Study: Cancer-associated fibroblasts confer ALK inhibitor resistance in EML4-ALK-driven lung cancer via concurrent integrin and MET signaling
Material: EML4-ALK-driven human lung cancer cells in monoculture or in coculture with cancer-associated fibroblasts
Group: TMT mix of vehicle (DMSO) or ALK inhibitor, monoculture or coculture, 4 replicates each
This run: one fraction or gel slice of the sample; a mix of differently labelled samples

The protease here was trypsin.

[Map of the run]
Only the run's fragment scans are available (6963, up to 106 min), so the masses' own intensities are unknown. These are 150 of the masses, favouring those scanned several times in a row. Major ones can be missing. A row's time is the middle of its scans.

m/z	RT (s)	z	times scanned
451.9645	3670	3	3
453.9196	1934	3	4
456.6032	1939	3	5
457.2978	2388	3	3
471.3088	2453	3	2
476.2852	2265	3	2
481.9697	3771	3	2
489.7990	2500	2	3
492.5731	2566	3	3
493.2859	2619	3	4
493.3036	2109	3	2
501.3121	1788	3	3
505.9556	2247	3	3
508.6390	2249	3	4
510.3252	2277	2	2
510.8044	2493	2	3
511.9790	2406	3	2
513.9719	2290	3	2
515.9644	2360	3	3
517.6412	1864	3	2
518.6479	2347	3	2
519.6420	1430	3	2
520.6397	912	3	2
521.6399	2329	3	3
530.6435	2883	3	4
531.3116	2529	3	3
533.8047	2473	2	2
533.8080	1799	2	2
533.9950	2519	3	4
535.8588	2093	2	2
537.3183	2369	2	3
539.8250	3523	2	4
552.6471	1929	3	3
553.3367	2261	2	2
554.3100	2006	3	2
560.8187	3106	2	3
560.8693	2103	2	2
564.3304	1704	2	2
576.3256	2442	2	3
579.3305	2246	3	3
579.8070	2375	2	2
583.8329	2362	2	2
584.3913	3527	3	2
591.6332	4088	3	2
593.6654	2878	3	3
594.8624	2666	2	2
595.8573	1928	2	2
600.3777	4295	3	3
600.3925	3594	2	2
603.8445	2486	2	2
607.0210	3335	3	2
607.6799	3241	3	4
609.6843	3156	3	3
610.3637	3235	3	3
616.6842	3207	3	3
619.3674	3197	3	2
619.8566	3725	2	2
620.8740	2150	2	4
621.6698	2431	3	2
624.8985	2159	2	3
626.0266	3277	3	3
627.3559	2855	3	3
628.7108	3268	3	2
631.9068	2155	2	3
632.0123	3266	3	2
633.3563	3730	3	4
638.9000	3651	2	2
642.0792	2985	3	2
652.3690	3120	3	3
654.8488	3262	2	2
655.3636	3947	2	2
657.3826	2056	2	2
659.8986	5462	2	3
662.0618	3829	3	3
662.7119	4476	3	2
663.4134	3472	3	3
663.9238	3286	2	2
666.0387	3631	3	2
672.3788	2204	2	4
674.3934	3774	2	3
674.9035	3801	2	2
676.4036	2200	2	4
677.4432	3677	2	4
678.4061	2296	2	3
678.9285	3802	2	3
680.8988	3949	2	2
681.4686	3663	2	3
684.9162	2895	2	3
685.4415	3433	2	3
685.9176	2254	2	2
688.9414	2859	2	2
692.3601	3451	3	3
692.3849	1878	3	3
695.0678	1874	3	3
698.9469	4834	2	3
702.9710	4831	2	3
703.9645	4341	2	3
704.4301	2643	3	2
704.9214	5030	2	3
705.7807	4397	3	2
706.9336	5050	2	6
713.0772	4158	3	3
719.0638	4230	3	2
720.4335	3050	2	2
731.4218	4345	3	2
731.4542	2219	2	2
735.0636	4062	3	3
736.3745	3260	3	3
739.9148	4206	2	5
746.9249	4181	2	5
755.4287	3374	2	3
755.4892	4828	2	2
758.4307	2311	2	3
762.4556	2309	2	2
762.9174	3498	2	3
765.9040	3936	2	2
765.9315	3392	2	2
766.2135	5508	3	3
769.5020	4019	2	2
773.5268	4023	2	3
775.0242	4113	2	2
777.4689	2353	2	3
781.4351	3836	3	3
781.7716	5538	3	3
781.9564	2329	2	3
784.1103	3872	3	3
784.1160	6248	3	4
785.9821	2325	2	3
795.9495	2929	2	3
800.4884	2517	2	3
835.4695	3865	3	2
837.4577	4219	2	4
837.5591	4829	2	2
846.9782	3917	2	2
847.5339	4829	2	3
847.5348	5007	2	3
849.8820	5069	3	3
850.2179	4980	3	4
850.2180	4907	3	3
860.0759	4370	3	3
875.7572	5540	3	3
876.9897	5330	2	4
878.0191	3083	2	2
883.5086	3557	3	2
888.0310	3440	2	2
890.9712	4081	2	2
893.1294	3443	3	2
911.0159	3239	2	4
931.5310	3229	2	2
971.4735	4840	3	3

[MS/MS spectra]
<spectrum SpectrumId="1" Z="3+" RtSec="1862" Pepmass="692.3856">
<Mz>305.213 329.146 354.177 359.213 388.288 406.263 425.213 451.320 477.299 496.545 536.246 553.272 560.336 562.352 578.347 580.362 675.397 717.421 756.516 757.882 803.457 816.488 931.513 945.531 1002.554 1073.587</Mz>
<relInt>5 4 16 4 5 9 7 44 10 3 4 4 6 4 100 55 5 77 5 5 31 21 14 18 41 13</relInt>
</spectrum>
Identified fragments: {"whole tag": 305.213, "int(AQE)": 329.146, "int(PQQ)": 354.177, "y(3)++": 359.213, "b(1)": 406.263, "int(PQQA)": 425.213, "y(1)": 451.320, "b(2)": 477.299, "int(PQQAQ)": 553.272, "b(3)-H2O": 560.336, "y(2)-H2O": 562.352, "b(3)": 578.347, "y(2)": 580.362, "b(4)": 675.397, "y(3)": 717.421, "b(5)": 803.457, "y(4)": 816.488, "b(6)": 931.513, "y(5)": 945.531, "b(7)": 1002.554, "y(6)": 1073.587}
Top hit: [+304.2071]-TATPQQAQEVHEK[+304.2071] (secure, 99%)

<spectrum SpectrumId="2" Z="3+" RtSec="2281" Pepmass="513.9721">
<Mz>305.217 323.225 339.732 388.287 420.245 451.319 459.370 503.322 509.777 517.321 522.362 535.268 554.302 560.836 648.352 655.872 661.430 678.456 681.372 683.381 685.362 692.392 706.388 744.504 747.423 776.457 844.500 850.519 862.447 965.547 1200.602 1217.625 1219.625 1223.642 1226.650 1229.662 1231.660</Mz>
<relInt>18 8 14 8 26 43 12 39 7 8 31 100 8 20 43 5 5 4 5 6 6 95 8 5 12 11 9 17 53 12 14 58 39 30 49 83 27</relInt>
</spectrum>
Identified fragments: {"whole tag": 305.217, "y(3)++": 339.732, "b(1)": 420.245, "y(1)": 451.319, "y(6)++": 503.322, "b(6)++": 509.777, "b(2)": 535.268, "y(7)++": 560.836, "b(3)": 648.352, "y(3)-NH3": 661.430, "y(3)": 678.456, "b(4)": 747.423, "y(4)-NH3": 776.457, "b(5)": 862.447}
Top hit: [+304.2071]-DDIVDRAK[+304.2071] (secure, 99%)

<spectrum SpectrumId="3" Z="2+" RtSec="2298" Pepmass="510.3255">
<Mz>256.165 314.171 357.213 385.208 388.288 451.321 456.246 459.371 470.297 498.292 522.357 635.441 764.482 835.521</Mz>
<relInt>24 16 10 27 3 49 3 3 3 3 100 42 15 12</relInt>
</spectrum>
Identified fragments: {"b(3)": 256.165, "int(LAE)": 314.171, "a(4)": 357.213, "b(4)": 385.208, "y(1)": 451.321, "a(5)": 470.297, "b(5)": 498.292, "y(2)": 522.357, "y(3)": 635.441, "y(4)": 764.482, "y(5)": 835.521}
Top hit: ALAEIAK[+304.2071] (uncertain, 50%); else ALAELAK[+304.2071] (uncertain, 50%)

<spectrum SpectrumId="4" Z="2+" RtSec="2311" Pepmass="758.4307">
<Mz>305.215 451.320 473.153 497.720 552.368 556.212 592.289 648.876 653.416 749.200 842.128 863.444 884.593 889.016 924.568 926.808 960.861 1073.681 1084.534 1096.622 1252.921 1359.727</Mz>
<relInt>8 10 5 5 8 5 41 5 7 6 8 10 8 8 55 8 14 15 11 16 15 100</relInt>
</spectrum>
Identified fragments: {"whole tag": 305.215, "y(1)": 451.320, "y(2)": 552.368, "b(3)": 592.289, "y(3)": 653.416, "b(6)": 863.444, "y(6)": 924.568, "y(8)": 1096.622}
Top hit: [+304.2071]-DGDGTITTK[+304.2071] (secure, 99%)

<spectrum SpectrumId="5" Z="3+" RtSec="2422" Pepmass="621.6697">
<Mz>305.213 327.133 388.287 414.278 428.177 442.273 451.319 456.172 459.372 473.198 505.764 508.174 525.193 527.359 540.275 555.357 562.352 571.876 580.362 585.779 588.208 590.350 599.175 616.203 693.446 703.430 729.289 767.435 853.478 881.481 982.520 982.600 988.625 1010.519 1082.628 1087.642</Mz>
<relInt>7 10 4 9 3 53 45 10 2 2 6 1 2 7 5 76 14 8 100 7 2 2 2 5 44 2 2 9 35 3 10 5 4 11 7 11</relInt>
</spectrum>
Identified fragments: {"whole tag": 305.213, "a(1)": 414.278, "b(1)": 442.273, "y(1)": 451.319, "int(PDNE)": 456.172, "b(6)++": 505.764, "a(2)": 527.359, "y(6)-NH3++": 540.275, "b(2)": 555.357, "y(2)-H2O": 562.352, "y(2)": 580.362, "b(7)++": 585.779, "int(PDNEC[+57.0215])": 616.203, "y(3)": 693.446, "int(PDNEC[+57.0215]I)": 729.289, "b(4)": 767.435, "y(4)": 853.478, "b(5)": 881.481, "y(5)": 982.520, "b(6)": 1010.519}
Top hit: [+304.2071]-HLPDNEC[+57.0215]IEK[+304.2071] (secure, 99%)

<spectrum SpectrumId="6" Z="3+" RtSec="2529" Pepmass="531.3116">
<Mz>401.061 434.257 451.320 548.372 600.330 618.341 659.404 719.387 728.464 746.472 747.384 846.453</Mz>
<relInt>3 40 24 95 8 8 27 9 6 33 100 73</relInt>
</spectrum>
Identified fragments: {"b(1)": 434.257, "y(1)": 451.320, "y(2)": 548.372, "b(3)-H2O": 600.330, "b(3)": 618.341, "a(4)": 719.387, "y(4)-H2O": 728.464, "y(4)": 746.472, "b(4)": 747.384, "b(5)": 846.453}
Top hit: [+304.2071]-EPSEVPTPK[+304.2071] (secure, 99%)

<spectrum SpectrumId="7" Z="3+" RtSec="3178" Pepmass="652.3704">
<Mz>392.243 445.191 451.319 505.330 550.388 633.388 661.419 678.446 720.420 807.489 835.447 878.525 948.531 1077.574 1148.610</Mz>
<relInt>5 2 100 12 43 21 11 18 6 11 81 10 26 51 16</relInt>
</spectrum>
Identified fragments: {"b(1)": 392.243, "int(SDLE)": 445.191, "y(1)": 451.319, "b(2)": 505.330, "y(2)": 550.388, "b(3)": 633.388, "y(3)-NH3": 661.419, "y(3)": 678.446, "b(4)": 720.420, "y(4)": 807.489, "b(5)": 835.447, "y(5)": 878.525, "b(6)": 948.531, "b(7)": 1077.574, "b(8)": 1148.610}
Top hit: [+304.2071]-SLQSDLEAEQVK[+304.2071] (secure, 99%)

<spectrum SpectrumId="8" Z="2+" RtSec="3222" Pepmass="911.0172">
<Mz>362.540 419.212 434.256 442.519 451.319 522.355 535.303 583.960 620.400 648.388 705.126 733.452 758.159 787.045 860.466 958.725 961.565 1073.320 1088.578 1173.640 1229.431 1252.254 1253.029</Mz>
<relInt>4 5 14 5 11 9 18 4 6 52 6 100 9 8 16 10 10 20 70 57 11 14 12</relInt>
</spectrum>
Identified fragments: {"b(1)": 434.256, "y(1)": 451.319, "y(2)": 522.355, "b(2)": 535.303, "b(3)": 648.388, "y(4)": 733.452, "b(5)": 860.466, "y(6)": 961.565, "b(7)": 1088.578, "y(8)": 1173.640}
Top hit: [+304.2071]-ETIPDIDPNAK[+304.2071] (secure, 99%)

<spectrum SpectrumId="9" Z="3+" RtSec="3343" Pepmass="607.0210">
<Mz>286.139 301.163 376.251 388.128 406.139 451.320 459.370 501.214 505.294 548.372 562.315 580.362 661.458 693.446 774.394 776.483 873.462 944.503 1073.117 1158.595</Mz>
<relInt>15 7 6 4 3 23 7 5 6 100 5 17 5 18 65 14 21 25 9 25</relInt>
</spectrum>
Identified fragments: {"int(DVA)": 286.139, "b(1)": 376.251, "y(1)": 451.320, "b(2)": 505.294, "y(2)": 548.372, "b(3)": 562.315, "y(3)": 661.458, "b(5)": 774.394, "y(4)": 776.483, "b(6)": 873.462, "b(7)": 944.503, "b(9)": 1158.595}
Top hit: [+304.2071]-AEGPDVAVDLPK[+304.2071] (secure, 99%)

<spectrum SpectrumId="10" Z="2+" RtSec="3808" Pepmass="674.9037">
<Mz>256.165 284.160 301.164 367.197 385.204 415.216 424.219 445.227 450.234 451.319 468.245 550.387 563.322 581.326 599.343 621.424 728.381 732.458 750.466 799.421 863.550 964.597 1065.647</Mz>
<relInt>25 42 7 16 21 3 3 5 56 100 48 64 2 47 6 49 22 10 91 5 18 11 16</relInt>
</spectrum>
Identified fragments: {"a(3)": 256.165, "b(3)": 284.160, "b(4)-H2O": 367.197, "b(4)": 385.204, "int(TIEA)": 415.216, "int(TTIE)": 445.227, "y(1)": 451.319, "b(5)-H2O": 468.245, "y(2)": 550.387, "b(6)-H2O": 581.326, "b(6)": 599.343, "y(3)": 621.424, "b(7)": 728.381, "y(4)-H2O": 732.458, "y(4)": 750.466, "b(8)": 799.421, "y(5)": 863.550, "y(6)": 964.597, "y(7)": 1065.647}
Top hit: [+42.0106]-AGITTIEAVK[+304.2071] (secure, 99%)

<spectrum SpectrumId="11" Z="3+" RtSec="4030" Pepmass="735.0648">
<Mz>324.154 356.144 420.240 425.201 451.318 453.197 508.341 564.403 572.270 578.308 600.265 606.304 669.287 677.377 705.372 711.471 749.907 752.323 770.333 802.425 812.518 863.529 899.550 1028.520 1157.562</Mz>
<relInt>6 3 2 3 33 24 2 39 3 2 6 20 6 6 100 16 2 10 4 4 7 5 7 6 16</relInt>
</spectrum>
Identified fragments: {"int(PPE)": 324.154, "int(PEE)": 356.144, "b(1)": 420.240, "y(1)": 451.318, "int(PPEE)": 453.197, "y(2)": 564.403, "a(3)": 578.308, "int(PPEEF)": 600.265, "b(3)": 606.304, "a(4)": 677.377, "b(4)": 705.372, "y(3)": 711.471, "y(10)++": 749.907, "b(5)": 802.425, "y(4)": 812.518, "y(5)": 899.550, "b(7)": 1028.520, "b(8)": 1157.562}
Top hit: [+304.2071]-DGEVPPEEFSTFIK[+304.2071] (secure, 99%)

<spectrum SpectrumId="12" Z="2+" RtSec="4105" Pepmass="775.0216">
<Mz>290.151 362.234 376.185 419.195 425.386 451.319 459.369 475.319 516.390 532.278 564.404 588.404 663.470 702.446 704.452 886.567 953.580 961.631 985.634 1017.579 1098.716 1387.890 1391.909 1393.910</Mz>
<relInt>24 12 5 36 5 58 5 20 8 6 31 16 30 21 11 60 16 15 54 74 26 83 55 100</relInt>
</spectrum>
Identified fragments: {"b(1)": 362.234, "y(1)": 451.319, "b(2)": 475.319, "y(2)": 564.404, "b(3)": 588.404, "y(3)": 663.470, "b(4)": 702.446, "b(6)": 886.567, "y(6)": 961.631, "b(7)": 985.634, "b(8)": 1098.716}
Top hit: [+304.2071]-GLLNAIVIK[+304.2071] (secure, 99%)

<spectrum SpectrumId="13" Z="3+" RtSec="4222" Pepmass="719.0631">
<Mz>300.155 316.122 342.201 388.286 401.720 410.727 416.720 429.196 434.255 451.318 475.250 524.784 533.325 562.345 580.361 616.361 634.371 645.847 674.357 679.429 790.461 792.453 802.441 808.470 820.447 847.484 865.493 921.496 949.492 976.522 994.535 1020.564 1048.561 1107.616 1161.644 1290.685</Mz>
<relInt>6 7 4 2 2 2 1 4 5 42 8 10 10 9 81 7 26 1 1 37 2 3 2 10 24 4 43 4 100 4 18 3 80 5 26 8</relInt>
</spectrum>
Identified fragments: {"int(LEG)": 300.155, "int(EVL)": 342.201, "int(LEGE)": 429.196, "b(1)": 434.255, "y(1)": 451.318, "b(2)": 533.325, "y(2)-H2O": 562.345, "y(2)": 580.361, "b(3)-H2O": 616.361, "b(3)": 634.371, "y(3)": 679.429, "y(4)-H2O": 790.461, "a(4)": 792.453, "b(4)-H2O": 802.441, "y(4)": 808.470, "b(4)": 820.447, "y(5)-H2O": 847.484, "y(5)": 865.493, "a(5)": 921.496, "b(5)": 949.492, "y(6)-H2O": 976.522, "y(6)": 994.535, "a(6)": 1020.564, "b(6)": 1048.561, "y(7)": 1107.616, "b(7)": 1161.644, "b(8)": 1290.685}
Top hit: [+304.2071]-EVTWEVLEGEVEK[+304.2071] (secure, 99%)

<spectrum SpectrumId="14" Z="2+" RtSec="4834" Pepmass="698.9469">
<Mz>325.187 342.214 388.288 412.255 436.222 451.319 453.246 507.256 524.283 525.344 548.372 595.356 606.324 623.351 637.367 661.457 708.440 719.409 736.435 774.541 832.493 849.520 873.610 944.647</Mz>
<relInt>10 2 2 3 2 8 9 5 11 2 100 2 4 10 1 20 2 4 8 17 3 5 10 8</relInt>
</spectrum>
Identified fragments: {"y(1)": 451.319, "y(2)": 548.372, "a(3)": 595.356, "b(3)-NH3": 606.324, "b(3)": 623.351, "y(3)": 661.457, "a(4)": 708.440, "b(4)-NH3": 719.409, "b(4)": 736.435, "y(4)": 774.541, "b(5)-NH3": 832.493, "b(5)": 849.520}
Top hit: [+304.2071]-FGNILPK[+304.2071] (probable, 95%)

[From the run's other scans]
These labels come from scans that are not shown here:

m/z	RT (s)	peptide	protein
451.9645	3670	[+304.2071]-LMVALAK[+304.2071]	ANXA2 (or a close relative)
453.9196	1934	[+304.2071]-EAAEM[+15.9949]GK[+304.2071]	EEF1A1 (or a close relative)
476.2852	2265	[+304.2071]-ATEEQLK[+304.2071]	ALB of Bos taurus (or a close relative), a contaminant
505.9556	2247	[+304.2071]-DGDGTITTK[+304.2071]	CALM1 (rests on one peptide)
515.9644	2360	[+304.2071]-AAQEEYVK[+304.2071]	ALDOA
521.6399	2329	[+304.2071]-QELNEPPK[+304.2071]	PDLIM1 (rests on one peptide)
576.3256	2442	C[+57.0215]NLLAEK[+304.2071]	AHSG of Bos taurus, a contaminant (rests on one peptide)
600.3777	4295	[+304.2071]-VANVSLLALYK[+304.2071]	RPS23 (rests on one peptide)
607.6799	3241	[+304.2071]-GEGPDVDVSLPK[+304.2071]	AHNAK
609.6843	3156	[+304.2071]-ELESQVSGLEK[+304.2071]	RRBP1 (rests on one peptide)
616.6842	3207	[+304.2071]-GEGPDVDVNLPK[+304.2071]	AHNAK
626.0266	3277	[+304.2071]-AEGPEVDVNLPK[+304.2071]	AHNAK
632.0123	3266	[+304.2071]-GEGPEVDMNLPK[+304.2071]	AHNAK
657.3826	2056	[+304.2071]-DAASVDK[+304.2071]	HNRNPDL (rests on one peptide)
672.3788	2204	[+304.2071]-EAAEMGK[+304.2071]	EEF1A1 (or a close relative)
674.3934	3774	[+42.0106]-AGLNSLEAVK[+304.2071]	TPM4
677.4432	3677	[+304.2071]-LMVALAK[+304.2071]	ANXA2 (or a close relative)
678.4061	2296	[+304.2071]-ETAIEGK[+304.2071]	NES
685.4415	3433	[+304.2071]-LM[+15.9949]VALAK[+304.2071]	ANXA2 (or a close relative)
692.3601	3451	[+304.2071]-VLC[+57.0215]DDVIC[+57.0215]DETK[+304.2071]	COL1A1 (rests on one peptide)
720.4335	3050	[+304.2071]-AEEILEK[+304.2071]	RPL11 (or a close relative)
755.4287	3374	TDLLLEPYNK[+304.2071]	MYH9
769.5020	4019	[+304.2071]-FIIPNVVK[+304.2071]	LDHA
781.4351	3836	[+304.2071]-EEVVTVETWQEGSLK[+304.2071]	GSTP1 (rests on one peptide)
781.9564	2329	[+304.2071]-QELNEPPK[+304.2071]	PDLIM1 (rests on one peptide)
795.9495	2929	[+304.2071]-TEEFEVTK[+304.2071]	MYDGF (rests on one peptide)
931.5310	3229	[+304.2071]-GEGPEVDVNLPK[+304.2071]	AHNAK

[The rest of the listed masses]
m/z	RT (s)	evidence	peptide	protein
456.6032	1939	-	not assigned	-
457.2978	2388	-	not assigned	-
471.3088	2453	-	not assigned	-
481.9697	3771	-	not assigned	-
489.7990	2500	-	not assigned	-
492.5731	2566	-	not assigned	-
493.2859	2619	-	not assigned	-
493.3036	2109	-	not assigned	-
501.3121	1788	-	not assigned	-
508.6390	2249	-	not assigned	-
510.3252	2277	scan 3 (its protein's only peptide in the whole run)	ALAEIAK[+304.2071] (I or L uncertain)	SFPQ (or a close relative) (rests on one peptide)
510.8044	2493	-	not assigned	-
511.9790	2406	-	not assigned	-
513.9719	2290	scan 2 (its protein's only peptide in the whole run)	[+304.2071]-DDIVDRAK[+304.2071]	GARS1 (rests on one peptide)
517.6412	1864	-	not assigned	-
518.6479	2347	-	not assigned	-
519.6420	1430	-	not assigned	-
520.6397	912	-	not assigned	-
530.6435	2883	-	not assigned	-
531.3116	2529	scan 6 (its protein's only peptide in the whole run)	[+304.2071]-EPSEVPTPK[+304.2071]	HMGA1 (rests on one peptide)
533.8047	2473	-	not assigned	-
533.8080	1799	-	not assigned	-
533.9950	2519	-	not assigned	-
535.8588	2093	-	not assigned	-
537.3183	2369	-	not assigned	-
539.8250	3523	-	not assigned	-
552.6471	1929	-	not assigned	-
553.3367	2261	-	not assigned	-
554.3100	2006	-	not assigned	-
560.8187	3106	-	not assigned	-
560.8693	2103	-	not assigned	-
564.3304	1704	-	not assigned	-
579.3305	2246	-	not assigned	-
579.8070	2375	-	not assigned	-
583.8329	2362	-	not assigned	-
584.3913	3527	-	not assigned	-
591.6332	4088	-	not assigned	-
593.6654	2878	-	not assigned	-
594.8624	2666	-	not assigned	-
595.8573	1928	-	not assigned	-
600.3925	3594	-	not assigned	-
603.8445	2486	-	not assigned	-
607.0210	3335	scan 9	[+304.2071]-AEGPDVAVDLPK[+304.2071]	AHNAK
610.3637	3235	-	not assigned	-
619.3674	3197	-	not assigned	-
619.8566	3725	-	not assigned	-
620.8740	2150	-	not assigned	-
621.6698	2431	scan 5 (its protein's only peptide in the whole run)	[+304.2071]-HLPDNEC[+57.0215]IEK[+304.2071]	RARS1 (rests on one peptide)
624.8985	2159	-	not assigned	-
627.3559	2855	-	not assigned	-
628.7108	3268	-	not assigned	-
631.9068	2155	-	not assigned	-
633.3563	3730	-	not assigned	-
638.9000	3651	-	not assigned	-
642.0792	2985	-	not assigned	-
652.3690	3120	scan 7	[+304.2071]-SLQSDLEAEQVK[+304.2071]	UTRN
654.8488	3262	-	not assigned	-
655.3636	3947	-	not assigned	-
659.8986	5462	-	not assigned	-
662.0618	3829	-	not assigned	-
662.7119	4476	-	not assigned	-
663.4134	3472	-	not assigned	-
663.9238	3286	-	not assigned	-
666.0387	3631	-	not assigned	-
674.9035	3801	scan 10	[+42.0106]-AGITTIEAVK[+304.2071]	TPM3 (or a close relative)
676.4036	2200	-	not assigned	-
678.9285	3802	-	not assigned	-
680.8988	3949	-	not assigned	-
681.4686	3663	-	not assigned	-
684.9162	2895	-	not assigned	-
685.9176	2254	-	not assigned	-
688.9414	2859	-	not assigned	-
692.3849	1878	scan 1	[+304.2071]-TATPQQAQEVHEK[+304.2071]	TPI1
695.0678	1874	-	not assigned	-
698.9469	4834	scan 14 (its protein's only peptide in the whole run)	[+304.2071]-FGNILPK[+304.2071]	ABCA12 (rests on one peptide)
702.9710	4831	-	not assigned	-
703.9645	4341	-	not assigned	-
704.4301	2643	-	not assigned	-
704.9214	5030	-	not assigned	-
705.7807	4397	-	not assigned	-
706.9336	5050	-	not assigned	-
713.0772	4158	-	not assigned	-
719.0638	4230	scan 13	[+304.2071]-EVTWEVLEGEVEK[+304.2071]	SSB
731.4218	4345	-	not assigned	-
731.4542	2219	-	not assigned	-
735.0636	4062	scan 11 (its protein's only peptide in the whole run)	[+304.2071]-DGEVPPEEFSTFIK[+304.2071]	FKBP10 (rests on one peptide)
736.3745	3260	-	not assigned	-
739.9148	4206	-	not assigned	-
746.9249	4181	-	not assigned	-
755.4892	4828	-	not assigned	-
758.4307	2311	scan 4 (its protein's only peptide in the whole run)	[+304.2071]-DGDGTITTK[+304.2071]	CALM1 (rests on one peptide)
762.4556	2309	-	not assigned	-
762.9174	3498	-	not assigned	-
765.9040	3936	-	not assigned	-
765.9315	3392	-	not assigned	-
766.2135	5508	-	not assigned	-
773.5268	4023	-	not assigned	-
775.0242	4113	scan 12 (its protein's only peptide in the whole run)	[+304.2071]-GLLNAIVIK[+304.2071]	OAT (rests on one peptide)
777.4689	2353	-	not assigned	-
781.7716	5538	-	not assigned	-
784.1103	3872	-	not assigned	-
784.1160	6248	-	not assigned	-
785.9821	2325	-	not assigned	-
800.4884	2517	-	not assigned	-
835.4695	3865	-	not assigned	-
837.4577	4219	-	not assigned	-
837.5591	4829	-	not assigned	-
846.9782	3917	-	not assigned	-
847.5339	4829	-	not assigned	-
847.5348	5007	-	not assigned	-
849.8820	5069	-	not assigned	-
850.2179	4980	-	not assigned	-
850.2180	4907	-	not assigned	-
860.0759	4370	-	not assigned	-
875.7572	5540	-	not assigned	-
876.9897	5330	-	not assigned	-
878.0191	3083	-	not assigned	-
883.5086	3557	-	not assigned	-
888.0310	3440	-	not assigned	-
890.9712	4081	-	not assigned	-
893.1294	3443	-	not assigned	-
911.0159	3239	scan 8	[+304.2071]-ETIPDIDPNAK[+304.2071]	COPA
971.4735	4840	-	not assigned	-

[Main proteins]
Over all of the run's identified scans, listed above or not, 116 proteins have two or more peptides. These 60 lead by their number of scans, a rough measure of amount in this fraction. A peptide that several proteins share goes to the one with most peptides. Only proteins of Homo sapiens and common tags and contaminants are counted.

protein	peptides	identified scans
Neuroblast differentiation-associated protein AHNAK (AHNAK, Q09666)	20	49
Elongation factor 1-alpha 1 (EEF1A1, P68104) (or a close relative)	2	16
Annexin A2 (ANXA2, P07355) (or a close relative)	2	9
Myosin-9 (MYH9, P35579)	4	7
Triosephosphate isomerase (TPI1, P60174)	4	6
Eukaryotic translation initiation factor 5B (EIF5B, O60841)	4	6
Microtubule-actin cross-linking factor 1, isoforms 1/2/3/4/5 (MACF1, Q9UPN3)	5	5
Cytoskeleton-associated protein 4 (CKAP4, Q07065)	4	5
Heterogeneous nuclear ribonucleoprotein Q (SYNCRIP, O60506)	3	5
Elongation factor 1-delta (EEF1D, P29692)	3	5
Nestin (NES, P48681)	3	5
Fructose-bisphosphate aldolase A (ALDOA, P04075)	2	5
Moesin (MSN, P26038)	2	5
Myosin-10 (MYH10, P35580)	2	5
L-lactate dehydrogenase A chain (LDHA, P00338)	2	5
Albumin (ALB, P02769, Bos taurus), a common contaminant	2	5
Calreticulin (CALR, P27797)	4	4
Coatomer subunit delta (ARCN1, P48444)	3	4
Microtubule-associated protein 1A (MAP1A, P78559)	3	4
C-Jun-amino-terminal kinase-interacting protein 4 (SPAG9, O60271)	3	4
Structural maintenance of chromosomes protein 1A (SMC1A, Q14683)	3	4
Cysteine--tRNA ligase, cytoplasmic (CARS1, P49589)	3	4
Isoform 2 of Tropomyosin alpha-3 chain (TPM3, P06753-2) (or a close relative)	3	4
Protein transport protein Sec31A (SEC31A, O94979)	2	4
eIF5-mimic protein 2 (BZW1, Q7L1Q6)	2	4
Cytoplasmic dynein 1 heavy chain 1 (DYNC1H1, Q14204)	2	4
Collagen alpha-1(VIII) chain (COL8A1, P27658)	2	4
Core histone macro-H2A.1 (MACROH2A1, O75367) (or a close relative)	2	4
Ras GTPase-activating-like protein IQGAP1 (IQGAP1, P46940)	2	4
Microtubule-associated protein 1B (MAP1B, P46821)	2	4
Tropomyosin alpha-4 chain (TPM4, P67936)	2	4
Lupus La protein (SSB, P05455)	2	4
Coatomer subunit alpha (COPA, P53621)	2	4
Collagen alpha-2(I) chain (COL1A2, P08123)	2	4
Actin, cytoplasmic 1 (ACTB, P60709)	3	3
Dystonin (DST, Q03001)	3	3
Filamin-A (FLNA, P21333)	3	3
DNA-dependent protein kinase catalytic subunit (PRKDC, P78527)	3	3
Nucleoprotein TPR (TPR, P12270)	3	3
Heterogeneous nuclear ribonucleoprotein A3 (HNRNPA3, P51991)	3	3
Annexin A5 (ANXA5, P08758)	3	3
T-complex protein 1 subunit delta (CCT4, P50991)	3	3
Activating signal cointegrator 1 complex subunit 3 (ASCC3, Q8N3C0)	2	3
Ankycorbin (RAI14, Q9P0K7)	2	3
ATP-binding cassette sub-family F member 2 (ABCF2, Q9UG63)	2	3
Sodium/potassium-transporting ATPase subunit alpha-1 (ATP1A1, P05023)	2	3
DNA replication licensing factor MCM2 (MCM2, P49736)	2	3
Pre-mRNA-processing factor 6 (PRPF6, O94906)	2	3
Trifunctional enzyme subunit alpha, mitochondrial (HADHA, P40939)	2	3
Prefoldin subunit 4 (PFDN4, Q9NQP4)	2	3
T-complex protein 1 subunit beta (CCT2, P78371)	2	3
Band 4.1-like protein 2 (EPB41L2, O43491)	2	3
RNA-binding protein FUS (FUS, P35637) (or a close relative)	2	3
Peptidyl-prolyl cis-trans isomerase A (PPIA, P62937)	2	3
Large ribosomal subunit protein eL24 (RPL24, P83731)	2	3
Thymocyte nuclear protein 1 (THYN1, Q9P016)	2	3
Arf-GAP with coiled-coil, ANK repeat and PH domain-containing protein 2 (ACAP2, Q15057)	2	3
Alpha-actinin-4 (ACTN4, O43707)	2	3
Cathepsin D (CTSD, P07339)	2	3
60 kDa heat shock protein, mitochondrial (HSPD1, P10809)	2	3